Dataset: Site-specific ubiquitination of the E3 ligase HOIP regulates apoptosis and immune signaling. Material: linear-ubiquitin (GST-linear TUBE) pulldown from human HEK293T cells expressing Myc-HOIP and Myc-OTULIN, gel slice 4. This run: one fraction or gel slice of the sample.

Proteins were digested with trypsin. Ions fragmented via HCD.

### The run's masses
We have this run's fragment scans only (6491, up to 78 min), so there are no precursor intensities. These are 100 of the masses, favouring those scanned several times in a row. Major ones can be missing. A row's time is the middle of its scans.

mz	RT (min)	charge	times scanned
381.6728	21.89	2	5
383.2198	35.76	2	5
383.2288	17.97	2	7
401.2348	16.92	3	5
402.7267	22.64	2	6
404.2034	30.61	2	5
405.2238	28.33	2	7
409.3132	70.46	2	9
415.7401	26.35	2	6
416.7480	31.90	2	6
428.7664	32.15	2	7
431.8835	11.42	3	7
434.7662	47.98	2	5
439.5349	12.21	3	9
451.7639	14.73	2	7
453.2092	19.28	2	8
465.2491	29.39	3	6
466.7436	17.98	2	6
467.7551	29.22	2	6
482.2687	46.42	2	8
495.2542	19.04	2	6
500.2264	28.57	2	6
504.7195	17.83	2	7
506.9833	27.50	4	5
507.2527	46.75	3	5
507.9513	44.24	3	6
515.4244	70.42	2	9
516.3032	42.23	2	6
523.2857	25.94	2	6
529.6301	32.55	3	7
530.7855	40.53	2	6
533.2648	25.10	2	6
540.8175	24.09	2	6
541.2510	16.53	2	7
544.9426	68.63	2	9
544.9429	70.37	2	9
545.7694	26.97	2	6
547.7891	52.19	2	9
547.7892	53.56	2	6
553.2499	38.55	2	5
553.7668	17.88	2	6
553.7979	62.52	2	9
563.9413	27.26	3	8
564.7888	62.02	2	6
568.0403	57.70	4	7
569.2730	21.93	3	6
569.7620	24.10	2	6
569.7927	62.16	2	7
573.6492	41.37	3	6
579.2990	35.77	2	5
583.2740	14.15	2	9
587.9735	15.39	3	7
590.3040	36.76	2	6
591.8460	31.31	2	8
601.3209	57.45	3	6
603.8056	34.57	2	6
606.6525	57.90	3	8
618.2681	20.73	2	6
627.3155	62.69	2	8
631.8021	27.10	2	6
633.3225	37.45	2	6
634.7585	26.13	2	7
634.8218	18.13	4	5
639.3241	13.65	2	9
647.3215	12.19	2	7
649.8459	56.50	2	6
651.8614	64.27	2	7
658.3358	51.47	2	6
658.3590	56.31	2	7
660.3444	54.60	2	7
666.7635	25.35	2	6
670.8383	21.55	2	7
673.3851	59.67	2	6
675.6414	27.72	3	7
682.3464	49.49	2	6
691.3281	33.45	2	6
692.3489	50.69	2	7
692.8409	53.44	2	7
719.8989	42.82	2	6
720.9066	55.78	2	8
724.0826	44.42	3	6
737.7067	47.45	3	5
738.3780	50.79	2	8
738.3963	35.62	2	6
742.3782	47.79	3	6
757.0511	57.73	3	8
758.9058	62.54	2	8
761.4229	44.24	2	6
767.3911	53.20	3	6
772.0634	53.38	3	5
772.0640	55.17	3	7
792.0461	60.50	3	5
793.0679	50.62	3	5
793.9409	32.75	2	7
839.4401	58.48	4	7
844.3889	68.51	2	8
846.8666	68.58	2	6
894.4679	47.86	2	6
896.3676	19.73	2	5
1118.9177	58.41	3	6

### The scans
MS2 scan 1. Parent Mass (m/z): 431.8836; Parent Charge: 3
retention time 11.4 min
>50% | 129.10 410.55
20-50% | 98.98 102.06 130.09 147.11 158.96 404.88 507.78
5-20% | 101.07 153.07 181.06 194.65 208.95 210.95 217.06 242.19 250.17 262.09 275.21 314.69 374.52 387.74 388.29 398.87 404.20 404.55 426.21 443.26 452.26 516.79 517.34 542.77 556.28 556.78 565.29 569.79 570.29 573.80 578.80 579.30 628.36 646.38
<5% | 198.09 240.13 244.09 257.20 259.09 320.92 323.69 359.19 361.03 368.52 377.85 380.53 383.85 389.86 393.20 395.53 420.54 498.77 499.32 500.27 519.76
Likeliest peptide: M(+15.99)NEEKEELKK - 99%
Source protein: TNFAIP3-interacting protein 1 (TNIP1, Q15025)
Peaks accounted for:
  102.06 imm(E)
  129.10 y1-H2O
  130.09 y1-NH3
  147.11 y1
  194.65 y3^2+
  198.09 b2-CH4SO
  250.17 y4-H2O^2+
  257.20 y2-H2O
  262.09 b2
  275.21 y2
  314.69 y5-H2O^2+
  323.69 y5^2+
  387.74 y6^2+
  388.29 y3
  410.55 precursor-CH4SO^3+
  426.21 precursor-NH3^3+
  443.26 y7-H2O^2+
  452.26 y7^2+
  499.32 y4-H2O
  500.27 internal-KEEL
  507.78 y8-H2O^2+
  516.79 y8^2+
  517.34 y4
  565.29 y9-NH3^2+
  573.80 y9^2+
  628.36 y5-H2O
  646.38 y5

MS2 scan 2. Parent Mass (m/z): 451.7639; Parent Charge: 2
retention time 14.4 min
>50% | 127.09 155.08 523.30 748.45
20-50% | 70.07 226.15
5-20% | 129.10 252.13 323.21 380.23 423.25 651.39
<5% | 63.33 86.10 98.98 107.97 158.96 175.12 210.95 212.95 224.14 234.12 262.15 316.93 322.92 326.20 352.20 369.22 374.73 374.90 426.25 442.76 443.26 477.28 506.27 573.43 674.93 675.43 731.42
Likeliest peptide: GPPKPGPPR - 99%
Source protein: E3 ubiquitin-protein ligase RNF31 (RNF31, Q96EP0)
Peaks accounted for:
  70.07 imm(P)
  127.09 a2
  155.08 b2
  175.12 y1
  224.14 a3
  226.15 internal-PK
  234.12 b3-H2O
  252.13 b3
  262.15 y5^2+
  323.21 internal-PPK
  326.20 y6^2+
  352.20 y3-NH3
  369.22 y3
  374.73 y7^2+
  380.23 b4
  423.25 y8^2+
  426.25 y4
  442.76 precursor-H2O^2+
  477.28 b5
  506.27 y5-NH3
  523.30 y5
  651.39 y6
  731.42 y7-NH3
  748.45 y7

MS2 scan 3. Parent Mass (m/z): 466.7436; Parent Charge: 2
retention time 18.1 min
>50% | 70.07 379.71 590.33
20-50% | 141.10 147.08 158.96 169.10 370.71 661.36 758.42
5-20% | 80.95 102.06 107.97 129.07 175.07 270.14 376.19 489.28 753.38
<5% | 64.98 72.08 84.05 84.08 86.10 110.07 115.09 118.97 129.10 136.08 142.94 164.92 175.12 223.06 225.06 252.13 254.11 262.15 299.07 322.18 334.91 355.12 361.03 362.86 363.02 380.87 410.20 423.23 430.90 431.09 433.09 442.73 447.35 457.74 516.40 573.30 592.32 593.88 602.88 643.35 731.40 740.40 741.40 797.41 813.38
Likeliest peptide: SSPATADKR - 99%
Source protein: Protein Shroom3 (SHROOM3, Q8TF72)
Peaks accounted for:
  70.07 imm(P)
  84.08 imm(K-NH3)
  141.10 internal-PA-CO
  147.08 a2
  169.10 internal-PA
  175.07 b2
  175.12 y1
  252.13 internal-PAT-H2O
  254.11 b3-H2O
  270.14 internal-PAT
  322.18 y6-H2O^2+
  370.71 y7-H2O^2+
  379.71 y7^2+
  423.23 y8^2+
  457.74 precursor-H2O^2+
  489.28 y4
  573.30 y5-NH3
  590.33 y5
  643.35 y6-H2O
  661.36 y6
  740.40 y7-H2O
  758.42 y7

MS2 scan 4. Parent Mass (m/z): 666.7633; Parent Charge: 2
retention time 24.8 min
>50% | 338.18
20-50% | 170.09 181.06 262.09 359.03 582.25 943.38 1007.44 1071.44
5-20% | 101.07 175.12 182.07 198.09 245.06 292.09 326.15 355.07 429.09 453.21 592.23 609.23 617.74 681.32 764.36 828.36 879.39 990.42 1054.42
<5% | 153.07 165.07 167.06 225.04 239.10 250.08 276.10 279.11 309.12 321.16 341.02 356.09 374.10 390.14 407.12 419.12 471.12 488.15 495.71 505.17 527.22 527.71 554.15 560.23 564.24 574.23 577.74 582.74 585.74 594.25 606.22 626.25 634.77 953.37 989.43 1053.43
Likeliest peptide: NM(+15.99)QDM(+15.99)VEDYR - 99%
Source protein: Keratin, type II cytoskeletal 1 (KRT1, P04264) (or a close relative), a common contaminant
Peaks accounted for:
  101.07 imm(Q)
  175.12 y1
  198.09 b2-CH4SO
  245.06 b2-NH3
  262.09 b2
  276.10 internal-M(+15.99)Q
  321.16 y2-NH3
  326.15 b3-CH4SO
  338.18 y2
  390.14 b3
  453.21 y3
  488.15 b4-NH3
  505.17 b4
  527.22 y8-H2O^2+
  527.71 y8-NH3^2+
  564.24 y4-H2O
  582.25 y4
  634.77 precursor-CH4SO^2+
  681.32 y5
  764.36 y6-CH4SO
  828.36 y6
  879.39 y7-CH4SO
  943.38 y7
  1007.44 y8-CH4SO
  1053.43 y8-H2O
  1054.42 y8-NH3
  1071.44 y8

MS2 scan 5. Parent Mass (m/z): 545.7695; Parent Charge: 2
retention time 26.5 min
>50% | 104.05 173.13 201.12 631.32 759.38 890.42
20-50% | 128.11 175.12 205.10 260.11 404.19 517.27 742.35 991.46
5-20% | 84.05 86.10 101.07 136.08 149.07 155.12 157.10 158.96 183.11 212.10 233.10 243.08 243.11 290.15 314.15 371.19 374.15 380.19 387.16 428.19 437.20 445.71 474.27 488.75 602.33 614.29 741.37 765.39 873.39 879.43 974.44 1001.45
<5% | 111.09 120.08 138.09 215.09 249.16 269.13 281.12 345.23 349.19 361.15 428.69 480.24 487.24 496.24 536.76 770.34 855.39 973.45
Likeliest peptide: VTMQNLNDR - 99%
Source protein: Keratin, type I cytoskeletal 10 (KRT10, P13645) (or a close relative), a common contaminant
Peaks accounted for:
  84.05 imm(Q-NH3)
  86.10 imm(L/I)
  101.07 imm(Q)
  104.05 imm(M)
  173.13 a2
  175.12 y1
  183.11 b2-H2O
  201.12 b2
  205.10 internal-TM-CO
  215.09 internal-TM-H2O
  233.10 internal-TM
  243.11 internal-QN
  260.11 internal-MQ
  290.15 y2
  314.15 b3-H2O
  361.15 internal-TMQ
  371.19 y6-H2O^2+
  374.15 internal-MQN
  380.19 y6^2+
  387.16 y3-NH3
  404.19 y3
  437.20 y7-NH3^2+
  445.71 y7^2+
  487.24 y8-H2O^2+
  496.24 y8^2+
  517.27 y4
  536.76 precursor-H2O^2+
  614.29 y5-NH3
  631.32 y5
  741.37 y6-H2O
  742.35 y6-NH3
  759.38 y6
  873.39 y7-NH3
  890.42 y7
  973.45 y8-H2O
  974.44 y8-NH3
  991.46 y8

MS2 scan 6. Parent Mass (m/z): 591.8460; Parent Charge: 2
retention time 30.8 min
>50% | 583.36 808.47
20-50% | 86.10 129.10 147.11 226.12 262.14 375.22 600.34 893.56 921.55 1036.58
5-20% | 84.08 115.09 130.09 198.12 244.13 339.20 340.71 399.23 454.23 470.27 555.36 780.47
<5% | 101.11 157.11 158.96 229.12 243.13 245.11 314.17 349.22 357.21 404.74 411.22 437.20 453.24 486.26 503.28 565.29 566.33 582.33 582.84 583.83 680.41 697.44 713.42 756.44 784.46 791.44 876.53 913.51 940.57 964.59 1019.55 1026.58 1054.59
Likeliest peptide: RIEAIPQIDK - 99%
Source protein: Glutathione S-transferase class-mu 26 kDa isozyme (P08515, Schistosoma japonicum)
Peaks accounted for:
  84.08 imm(K-NH3)
  86.10 imm(L/I)
  101.11 imm(K)
  129.10 y1-H2O
  130.09 y1-NH3
  147.11 y1
  198.12 internal-PQ-CO
  226.12 internal-PQ
  229.12 internal-ID
  243.13 internal-IE
  244.13 y2-H2O
  245.11 y2-NH3
  262.14 y2
  314.17 internal-IEA
  339.20 internal-IPQ
  340.71 b6^2+
  357.21 y6^2+
  375.22 y3
  399.23 b3
  404.74 b7^2+
  411.22 internal-EAIP
  453.24 b4-NH3
  454.23 internal-PQID
  470.27 b4
  486.26 y4-NH3
  503.28 y4
  555.36 a5
  566.33 b5-NH3
  582.33 y5-H2O
  582.84 precursor-H2O^2+
  583.36 b5
  600.34 y5
  680.41 b6
  713.42 y6
  780.47 a7
  784.46 y7
  791.44 b7-NH3
  808.47 b7
  893.56 a8
  921.55 b8
  1019.55 b9-NH3
  1026.58 y9
  1036.58 b9

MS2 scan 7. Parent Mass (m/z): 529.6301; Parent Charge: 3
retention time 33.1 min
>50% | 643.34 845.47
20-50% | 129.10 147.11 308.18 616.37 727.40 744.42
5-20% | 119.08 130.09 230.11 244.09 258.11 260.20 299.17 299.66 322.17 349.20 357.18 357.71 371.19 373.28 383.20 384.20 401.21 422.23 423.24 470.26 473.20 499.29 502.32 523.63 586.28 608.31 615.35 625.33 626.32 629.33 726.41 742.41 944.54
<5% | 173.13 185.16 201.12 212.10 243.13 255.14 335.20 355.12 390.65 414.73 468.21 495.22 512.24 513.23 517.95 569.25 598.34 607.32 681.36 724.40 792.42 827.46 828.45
Likeliest peptide: KENKELTLENQIK - 90%
Source protein: Probable JmjC domain-containing histone demethylation protein 2C (JMJD1C, Q15652)
Peaks accounted for:
  129.10 y1-H2O
  130.09 y1-NH3
  147.11 y1
  260.20 y2
  357.18 internal-LEN
  414.73 y7-NH3^2+
  422.23 b7^2+
  423.24 y7^2+
  470.26 b8-NH3^2+
  523.63 precursor-H2O^3+
  629.33 b5
  724.40 b6-H2O
  726.41 y6-H2O
  727.40 y6-NH3
  742.41 b6
  744.42 y6
  827.46 y7-H2O
  828.45 y7-NH3
  845.47 y7

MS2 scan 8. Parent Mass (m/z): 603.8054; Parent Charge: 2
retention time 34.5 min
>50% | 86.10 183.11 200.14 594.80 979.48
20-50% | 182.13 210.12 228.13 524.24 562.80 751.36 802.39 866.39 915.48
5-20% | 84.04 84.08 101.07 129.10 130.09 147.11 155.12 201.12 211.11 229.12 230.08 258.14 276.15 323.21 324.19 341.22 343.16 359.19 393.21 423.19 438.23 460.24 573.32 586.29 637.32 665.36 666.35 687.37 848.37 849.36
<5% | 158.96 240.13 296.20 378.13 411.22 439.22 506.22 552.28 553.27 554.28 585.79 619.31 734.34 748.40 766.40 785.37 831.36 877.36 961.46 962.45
Likeliest peptide: QVLDNLTM(+15.99)EK - 99%
Source protein: Keratin, type I cytoskeletal 9 (KRT9, P35527) (or a close relative), a common contaminant
Peaks accounted for:
  84.04 imm(E-H2O)
  84.08 imm(K-NH3)
  86.10 imm(L/I)
  101.07 a1
  129.10 y1-H2O
  130.09 y1-NH3
  147.11 y1
  200.14 a2
  201.12 internal-LD-CO
  210.12 b2-H2O
  211.11 b2-NH3
  228.13 b2
  229.12 internal-LD
  230.08 internal-DN
  258.14 y2-H2O
  276.15 y2
  323.21 b3-H2O
  324.19 b3-NH3
  341.22 b3
  343.16 internal-LDN
  359.19 y3-CH4SO
  378.13 internal-TM(+15.99)E
  423.19 y3
  438.23 b4-H2O
  439.22 b4-NH3
  460.24 y4-CH4SO
  506.22 y4-H2O
  524.24 y4
  552.28 b5-H2O
  553.27 b5-NH3
  573.32 y5-CH4SO
  594.80 precursor-H2O^2+
  619.31 y5-H2O
  637.32 y5
  665.36 b6-H2O
  666.35 b6-NH3
  687.37 y6-CH4SO
  734.34 y6-NH3
  751.36 y6
  766.40 b7-H2O
  802.39 y7-CH4SO
  848.37 y7-H2O
  849.36 y7-NH3
  866.39 y7
  915.48 y8-CH4SO
  961.46 y8-H2O
  962.45 y8-NH3
  979.48 y8

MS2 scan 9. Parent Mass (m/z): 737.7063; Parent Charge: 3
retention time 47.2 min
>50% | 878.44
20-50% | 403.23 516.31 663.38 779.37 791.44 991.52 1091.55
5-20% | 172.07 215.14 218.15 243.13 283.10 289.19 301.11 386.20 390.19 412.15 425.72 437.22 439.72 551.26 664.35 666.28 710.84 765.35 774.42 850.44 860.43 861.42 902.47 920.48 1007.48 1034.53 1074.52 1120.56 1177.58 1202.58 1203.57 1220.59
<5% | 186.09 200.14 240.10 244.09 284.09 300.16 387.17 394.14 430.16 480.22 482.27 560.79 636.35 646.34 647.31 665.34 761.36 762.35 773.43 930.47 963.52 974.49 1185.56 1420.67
Likeliest peptide: LGEHNIDVLEGNEQFINAAK - 99%
Source protein: Trypsin (P00761, Sus scrofa), a common contaminant
Peaks accounted for:
  172.07 internal-GN
  186.09 internal-NA
  200.14 y2-H2O
  215.14 internal-LE-CO
  218.15 y2
  243.13 internal-LE
  244.09 internal-NE
  283.10 internal-EGN-H2O
  289.19 y3
  300.16 b3
  301.11 internal-EGN
  386.20 y4-NH3
  390.19 b7^2+
  403.23 y4
  430.16 internal-EGNE
  437.22 b4
  439.72 b8^2+
  480.22 internal-HNID
  516.31 y5
  551.26 b5
  560.79 b10^2+
  647.31 b6-NH3
  663.38 y6
  710.84 b13^2+
  761.36 b7-H2O
  762.35 b7-NH3
  774.42 y7-NH3
  779.37 b7
  791.44 y7
  850.44 a8
  860.43 b8-H2O
  861.42 b8-NH3
  878.44 b8
  902.47 y8-H2O
  920.48 y8
  963.52 a9
  974.49 b9-NH3
  991.52 b9
  1034.53 y9
  1074.52 y10-NH3
  1091.55 y10
  1120.56 b10
  1177.58 b11
  1202.58 y11-H2O
  1203.57 y11-NH3
  1220.59 y11
  1420.67 b13

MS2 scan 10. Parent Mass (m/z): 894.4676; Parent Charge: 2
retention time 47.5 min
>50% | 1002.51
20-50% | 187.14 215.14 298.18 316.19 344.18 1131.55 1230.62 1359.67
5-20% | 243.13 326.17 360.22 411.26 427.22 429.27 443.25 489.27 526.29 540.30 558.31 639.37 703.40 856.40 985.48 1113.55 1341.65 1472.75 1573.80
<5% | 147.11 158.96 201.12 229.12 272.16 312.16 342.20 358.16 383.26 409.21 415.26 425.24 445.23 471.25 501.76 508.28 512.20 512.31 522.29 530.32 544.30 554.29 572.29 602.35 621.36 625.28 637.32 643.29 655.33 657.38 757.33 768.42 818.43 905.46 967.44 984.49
Likeliest peptide: TITLEVEPSDTIENVK - 99%
Source protein: Polyubiquitin-C (UBC, P0CG48) (or a close relative)
Peaks accounted for:
  147.11 y1
  187.14 a2
  201.12 internal-EV-CO
  215.14 b2
  229.12 internal-EV
  243.13 internal-LE
  298.18 b3-H2O
  316.19 b3
  326.17 internal-VEP
  342.20 internal-LEV
  344.18 internal-TLE
  358.16 internal-EVE
  360.22 y3
  411.26 b4-H2O
  429.27 b4
  443.25 internal-TLEV
  471.25 y4-H2O
  489.27 y4
  501.76 y9^2+
  530.32 a5
  540.30 b5-H2O
  558.31 b5
  602.35 y5
  639.37 b6-H2O
  643.29 internal-PSDTIE
  657.38 b6
  703.40 y6
  768.42 b7-H2O
  818.43 y7
  905.46 y8
  984.49 y9-H2O
  985.48 y9-NH3
  1002.51 y9
  1113.55 y10-H2O
  1131.55 y10
  1230.62 y11
  1341.65 y12-H2O
  1359.67 y12
  1472.75 y13
  1573.80 y14

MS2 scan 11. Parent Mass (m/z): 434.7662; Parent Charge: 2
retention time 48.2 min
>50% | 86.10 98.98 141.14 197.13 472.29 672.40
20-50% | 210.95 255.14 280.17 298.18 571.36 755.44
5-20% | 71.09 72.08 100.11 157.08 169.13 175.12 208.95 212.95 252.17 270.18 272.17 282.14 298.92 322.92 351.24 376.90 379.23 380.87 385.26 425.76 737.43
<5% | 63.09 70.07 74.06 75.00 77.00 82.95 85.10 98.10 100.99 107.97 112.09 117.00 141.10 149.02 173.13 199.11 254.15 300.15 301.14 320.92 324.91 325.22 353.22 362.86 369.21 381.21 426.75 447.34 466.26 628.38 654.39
Likeliest peptide: LSPVISPR - 80% / LSPVSIPR - 10%
Source protein: Isoform 5 of 3',5'-cyclic-AMP phosphodiesterase 4D (PDE4D, Q08499-6) (or a close relative), if the peptide is right
Peaks accounted for (top candidate):
  70.07 imm(P)
  72.08 imm(V)
  86.10 imm(L/I)
  112.09 imm(R-NH3)
  169.13 internal-PV-CO
  173.13 a2
  175.12 y1
  197.13 internal-PV
  255.14 y2-NH3
  270.18 a3
  272.17 y2
  280.17 b3-H2O
  298.18 b3
  369.21 y7-H2O^2+
  379.23 b4-H2O
  425.76 precursor-H2O^2+
  472.29 y4
  571.36 y5
  737.43 y7-H2O
  755.44 y7

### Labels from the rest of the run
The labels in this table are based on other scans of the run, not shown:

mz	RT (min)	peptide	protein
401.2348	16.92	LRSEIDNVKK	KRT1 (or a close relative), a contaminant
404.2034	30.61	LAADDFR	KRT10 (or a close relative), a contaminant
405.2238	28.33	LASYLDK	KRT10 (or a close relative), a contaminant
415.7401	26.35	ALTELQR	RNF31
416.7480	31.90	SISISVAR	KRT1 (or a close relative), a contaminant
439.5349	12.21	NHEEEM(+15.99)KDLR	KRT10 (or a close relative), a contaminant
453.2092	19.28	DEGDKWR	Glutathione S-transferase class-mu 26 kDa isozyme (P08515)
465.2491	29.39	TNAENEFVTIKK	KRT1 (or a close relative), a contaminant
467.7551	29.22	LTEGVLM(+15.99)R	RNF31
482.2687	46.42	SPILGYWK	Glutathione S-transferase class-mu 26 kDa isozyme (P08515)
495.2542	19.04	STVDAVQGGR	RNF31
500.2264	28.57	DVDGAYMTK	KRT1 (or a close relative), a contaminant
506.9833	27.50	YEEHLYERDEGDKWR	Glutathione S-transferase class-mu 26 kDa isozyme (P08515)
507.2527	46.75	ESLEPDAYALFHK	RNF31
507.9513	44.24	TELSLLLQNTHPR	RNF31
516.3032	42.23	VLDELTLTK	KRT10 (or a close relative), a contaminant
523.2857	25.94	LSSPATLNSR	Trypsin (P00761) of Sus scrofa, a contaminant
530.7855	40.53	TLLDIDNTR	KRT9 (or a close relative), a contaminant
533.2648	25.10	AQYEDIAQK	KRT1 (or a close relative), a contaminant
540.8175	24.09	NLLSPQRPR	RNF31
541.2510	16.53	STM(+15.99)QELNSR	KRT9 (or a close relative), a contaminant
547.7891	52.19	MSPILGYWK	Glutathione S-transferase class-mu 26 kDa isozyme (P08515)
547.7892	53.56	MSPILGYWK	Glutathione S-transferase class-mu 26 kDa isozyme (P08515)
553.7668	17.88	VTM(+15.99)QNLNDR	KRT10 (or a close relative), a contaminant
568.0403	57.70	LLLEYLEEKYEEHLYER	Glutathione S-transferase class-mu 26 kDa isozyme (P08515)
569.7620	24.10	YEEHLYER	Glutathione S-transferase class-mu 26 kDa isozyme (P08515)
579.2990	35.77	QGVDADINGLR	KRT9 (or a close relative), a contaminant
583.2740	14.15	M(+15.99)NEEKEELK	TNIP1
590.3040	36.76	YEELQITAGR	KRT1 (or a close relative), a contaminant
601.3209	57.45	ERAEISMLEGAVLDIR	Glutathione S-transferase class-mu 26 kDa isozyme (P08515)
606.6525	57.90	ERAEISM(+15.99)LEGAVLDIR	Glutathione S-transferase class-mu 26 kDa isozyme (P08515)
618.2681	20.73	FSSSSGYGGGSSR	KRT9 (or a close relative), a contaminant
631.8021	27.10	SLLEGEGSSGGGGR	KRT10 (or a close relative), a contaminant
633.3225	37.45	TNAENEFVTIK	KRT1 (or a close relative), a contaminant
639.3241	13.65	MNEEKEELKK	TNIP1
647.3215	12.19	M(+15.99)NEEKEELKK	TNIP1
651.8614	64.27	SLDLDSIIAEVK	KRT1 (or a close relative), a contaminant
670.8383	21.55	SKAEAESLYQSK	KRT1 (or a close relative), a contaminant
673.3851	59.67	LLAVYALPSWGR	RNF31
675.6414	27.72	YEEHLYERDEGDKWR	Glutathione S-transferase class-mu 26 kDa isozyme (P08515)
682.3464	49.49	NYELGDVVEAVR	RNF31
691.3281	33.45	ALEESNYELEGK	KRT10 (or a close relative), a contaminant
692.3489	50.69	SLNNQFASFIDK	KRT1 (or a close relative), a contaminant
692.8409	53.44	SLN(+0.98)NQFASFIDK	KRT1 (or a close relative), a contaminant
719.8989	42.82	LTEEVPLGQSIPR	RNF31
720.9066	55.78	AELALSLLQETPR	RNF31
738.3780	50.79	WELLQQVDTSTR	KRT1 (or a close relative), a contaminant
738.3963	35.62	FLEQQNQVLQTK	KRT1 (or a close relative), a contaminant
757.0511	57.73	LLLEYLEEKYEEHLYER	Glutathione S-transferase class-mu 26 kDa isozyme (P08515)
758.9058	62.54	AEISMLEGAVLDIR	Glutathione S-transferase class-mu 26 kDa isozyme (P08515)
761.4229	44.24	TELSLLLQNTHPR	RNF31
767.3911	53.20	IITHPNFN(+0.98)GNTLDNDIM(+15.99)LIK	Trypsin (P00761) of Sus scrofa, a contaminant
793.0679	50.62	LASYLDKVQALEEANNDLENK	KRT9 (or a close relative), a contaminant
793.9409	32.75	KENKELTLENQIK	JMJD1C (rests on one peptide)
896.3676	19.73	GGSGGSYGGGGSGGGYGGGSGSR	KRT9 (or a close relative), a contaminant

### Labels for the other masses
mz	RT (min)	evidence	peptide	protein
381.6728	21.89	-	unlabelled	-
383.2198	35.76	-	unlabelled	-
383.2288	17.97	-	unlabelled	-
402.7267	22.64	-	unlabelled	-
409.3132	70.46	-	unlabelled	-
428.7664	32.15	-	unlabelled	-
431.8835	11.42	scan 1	M(+15.99)NEEKEELKK	TNIP1
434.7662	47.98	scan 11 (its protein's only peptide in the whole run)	LSPVISPR (uncertain)	PDE4D (or a close relative), if the peptide is right (rests on one peptide)
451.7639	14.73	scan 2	GPPKPGPPR	RNF31
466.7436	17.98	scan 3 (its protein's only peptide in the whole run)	SSPATADKR	SHROOM3 (rests on one peptide)
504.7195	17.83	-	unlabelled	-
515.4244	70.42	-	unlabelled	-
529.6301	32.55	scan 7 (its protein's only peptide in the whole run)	KENKELTLENQIK	JMJD1C (rests on one peptide)
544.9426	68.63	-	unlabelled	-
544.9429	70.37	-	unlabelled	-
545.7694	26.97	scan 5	VTMQNLNDR	KRT10 (or a close relative), a contaminant
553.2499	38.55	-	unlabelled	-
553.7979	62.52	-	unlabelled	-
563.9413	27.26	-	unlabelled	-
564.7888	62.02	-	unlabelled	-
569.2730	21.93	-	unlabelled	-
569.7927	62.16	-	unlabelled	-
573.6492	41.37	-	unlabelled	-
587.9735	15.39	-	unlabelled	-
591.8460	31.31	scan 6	RIEAIPQIDK	Glutathione S-transferase class-mu 26 kDa isozyme (P08515)
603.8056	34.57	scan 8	QVLDNLTM(+15.99)EK	KRT9 (or a close relative), a contaminant
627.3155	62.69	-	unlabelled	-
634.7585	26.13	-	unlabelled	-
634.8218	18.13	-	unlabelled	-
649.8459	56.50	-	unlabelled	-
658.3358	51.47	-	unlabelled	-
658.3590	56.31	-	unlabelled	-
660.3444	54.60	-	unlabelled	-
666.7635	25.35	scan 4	NM(+15.99)QDM(+15.99)VEDYR	KRT1 (or a close relative), a contaminant
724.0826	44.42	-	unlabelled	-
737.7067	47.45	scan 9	LGEHNIDVLEGNEQFINAAK	Trypsin (P00761) of Sus scrofa, a contaminant
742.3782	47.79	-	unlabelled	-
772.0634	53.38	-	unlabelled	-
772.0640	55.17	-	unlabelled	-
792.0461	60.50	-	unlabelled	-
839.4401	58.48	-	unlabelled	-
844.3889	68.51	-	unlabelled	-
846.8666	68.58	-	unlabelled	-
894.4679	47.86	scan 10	TITLEVEPSDTIENVK	UBC (or a close relative)
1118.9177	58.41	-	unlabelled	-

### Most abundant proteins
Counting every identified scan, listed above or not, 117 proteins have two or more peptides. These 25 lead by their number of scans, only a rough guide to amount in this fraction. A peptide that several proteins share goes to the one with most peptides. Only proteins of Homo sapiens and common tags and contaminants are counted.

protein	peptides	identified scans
Glutathione S-transferase class-mu 26 kDa isozyme (P08515, Schistosoma japonicum)	39	496
TNFAIP3-interacting protein 1 (TNIP1, Q15025)	11	399
Keratin, type II cytoskeletal 1 (KRT1, P04264), a common contaminant	57	303
E3 ubiquitin-protein ligase RNF31 (RNF31, Q96EP0)	63	276
Keratin, type I cytoskeletal 9 (KRT9, P35527), a common contaminant	36	209
Keratin, type I cytoskeletal 10 (KRT10, P13645), a common contaminant	38	195
Keratin, type II cytoskeletal 2 epidermal (KRT2, P35908), a common contaminant	44	122
Poly [ADP-ribose] polymerase 1 (PARP1, P09874)	51	110
Trypsin (P00761, Sus scrofa), a common contaminant	17	106
DNA damage-binding protein 1 (DDB1, Q16531)	44	91
Polyubiquitin-C (UBC, P0CG48) (or a close relative)	6	55
ATP-citrate synthase (ACLY, P53396)	28	53
Keratin, type II cytoskeletal 5 (KRT5, P13647), a common contaminant	26	53
Heterogeneous nuclear ribonucleoprotein U (HNRNPU, Q00839)	24	43
Hornerin (HRNR, Q86YZ3), a common contaminant	21	33
Leucine--tRNA ligase, cytoplasmic (LARS1, Q9P2J5)	22	32
Cullin-associated NEDD8-dissociated protein 1 (CAND1, Q86VP6)	24	31
Desmoplakin (DSP, P15924)	22	23
Exosome complex exonuclease RRP44 (DIS3, Q9Y2L1)	19	22
General transcription factor II-I (GTF2I, P78347)	18	21
FACT complex subunit SPT16 (SUPT16H, Q9Y5B9)	18	19
DNA polymerase delta catalytic subunit (POLD1, P28340)	17	19
Keratin, type I cytoskeletal 14 (KRT14, P02533), a common contaminant	10	18
Matrin-3 (MATR3, P43243)	14	17
Kinesin-1 heavy chain (KIF5B, P33176)	15	15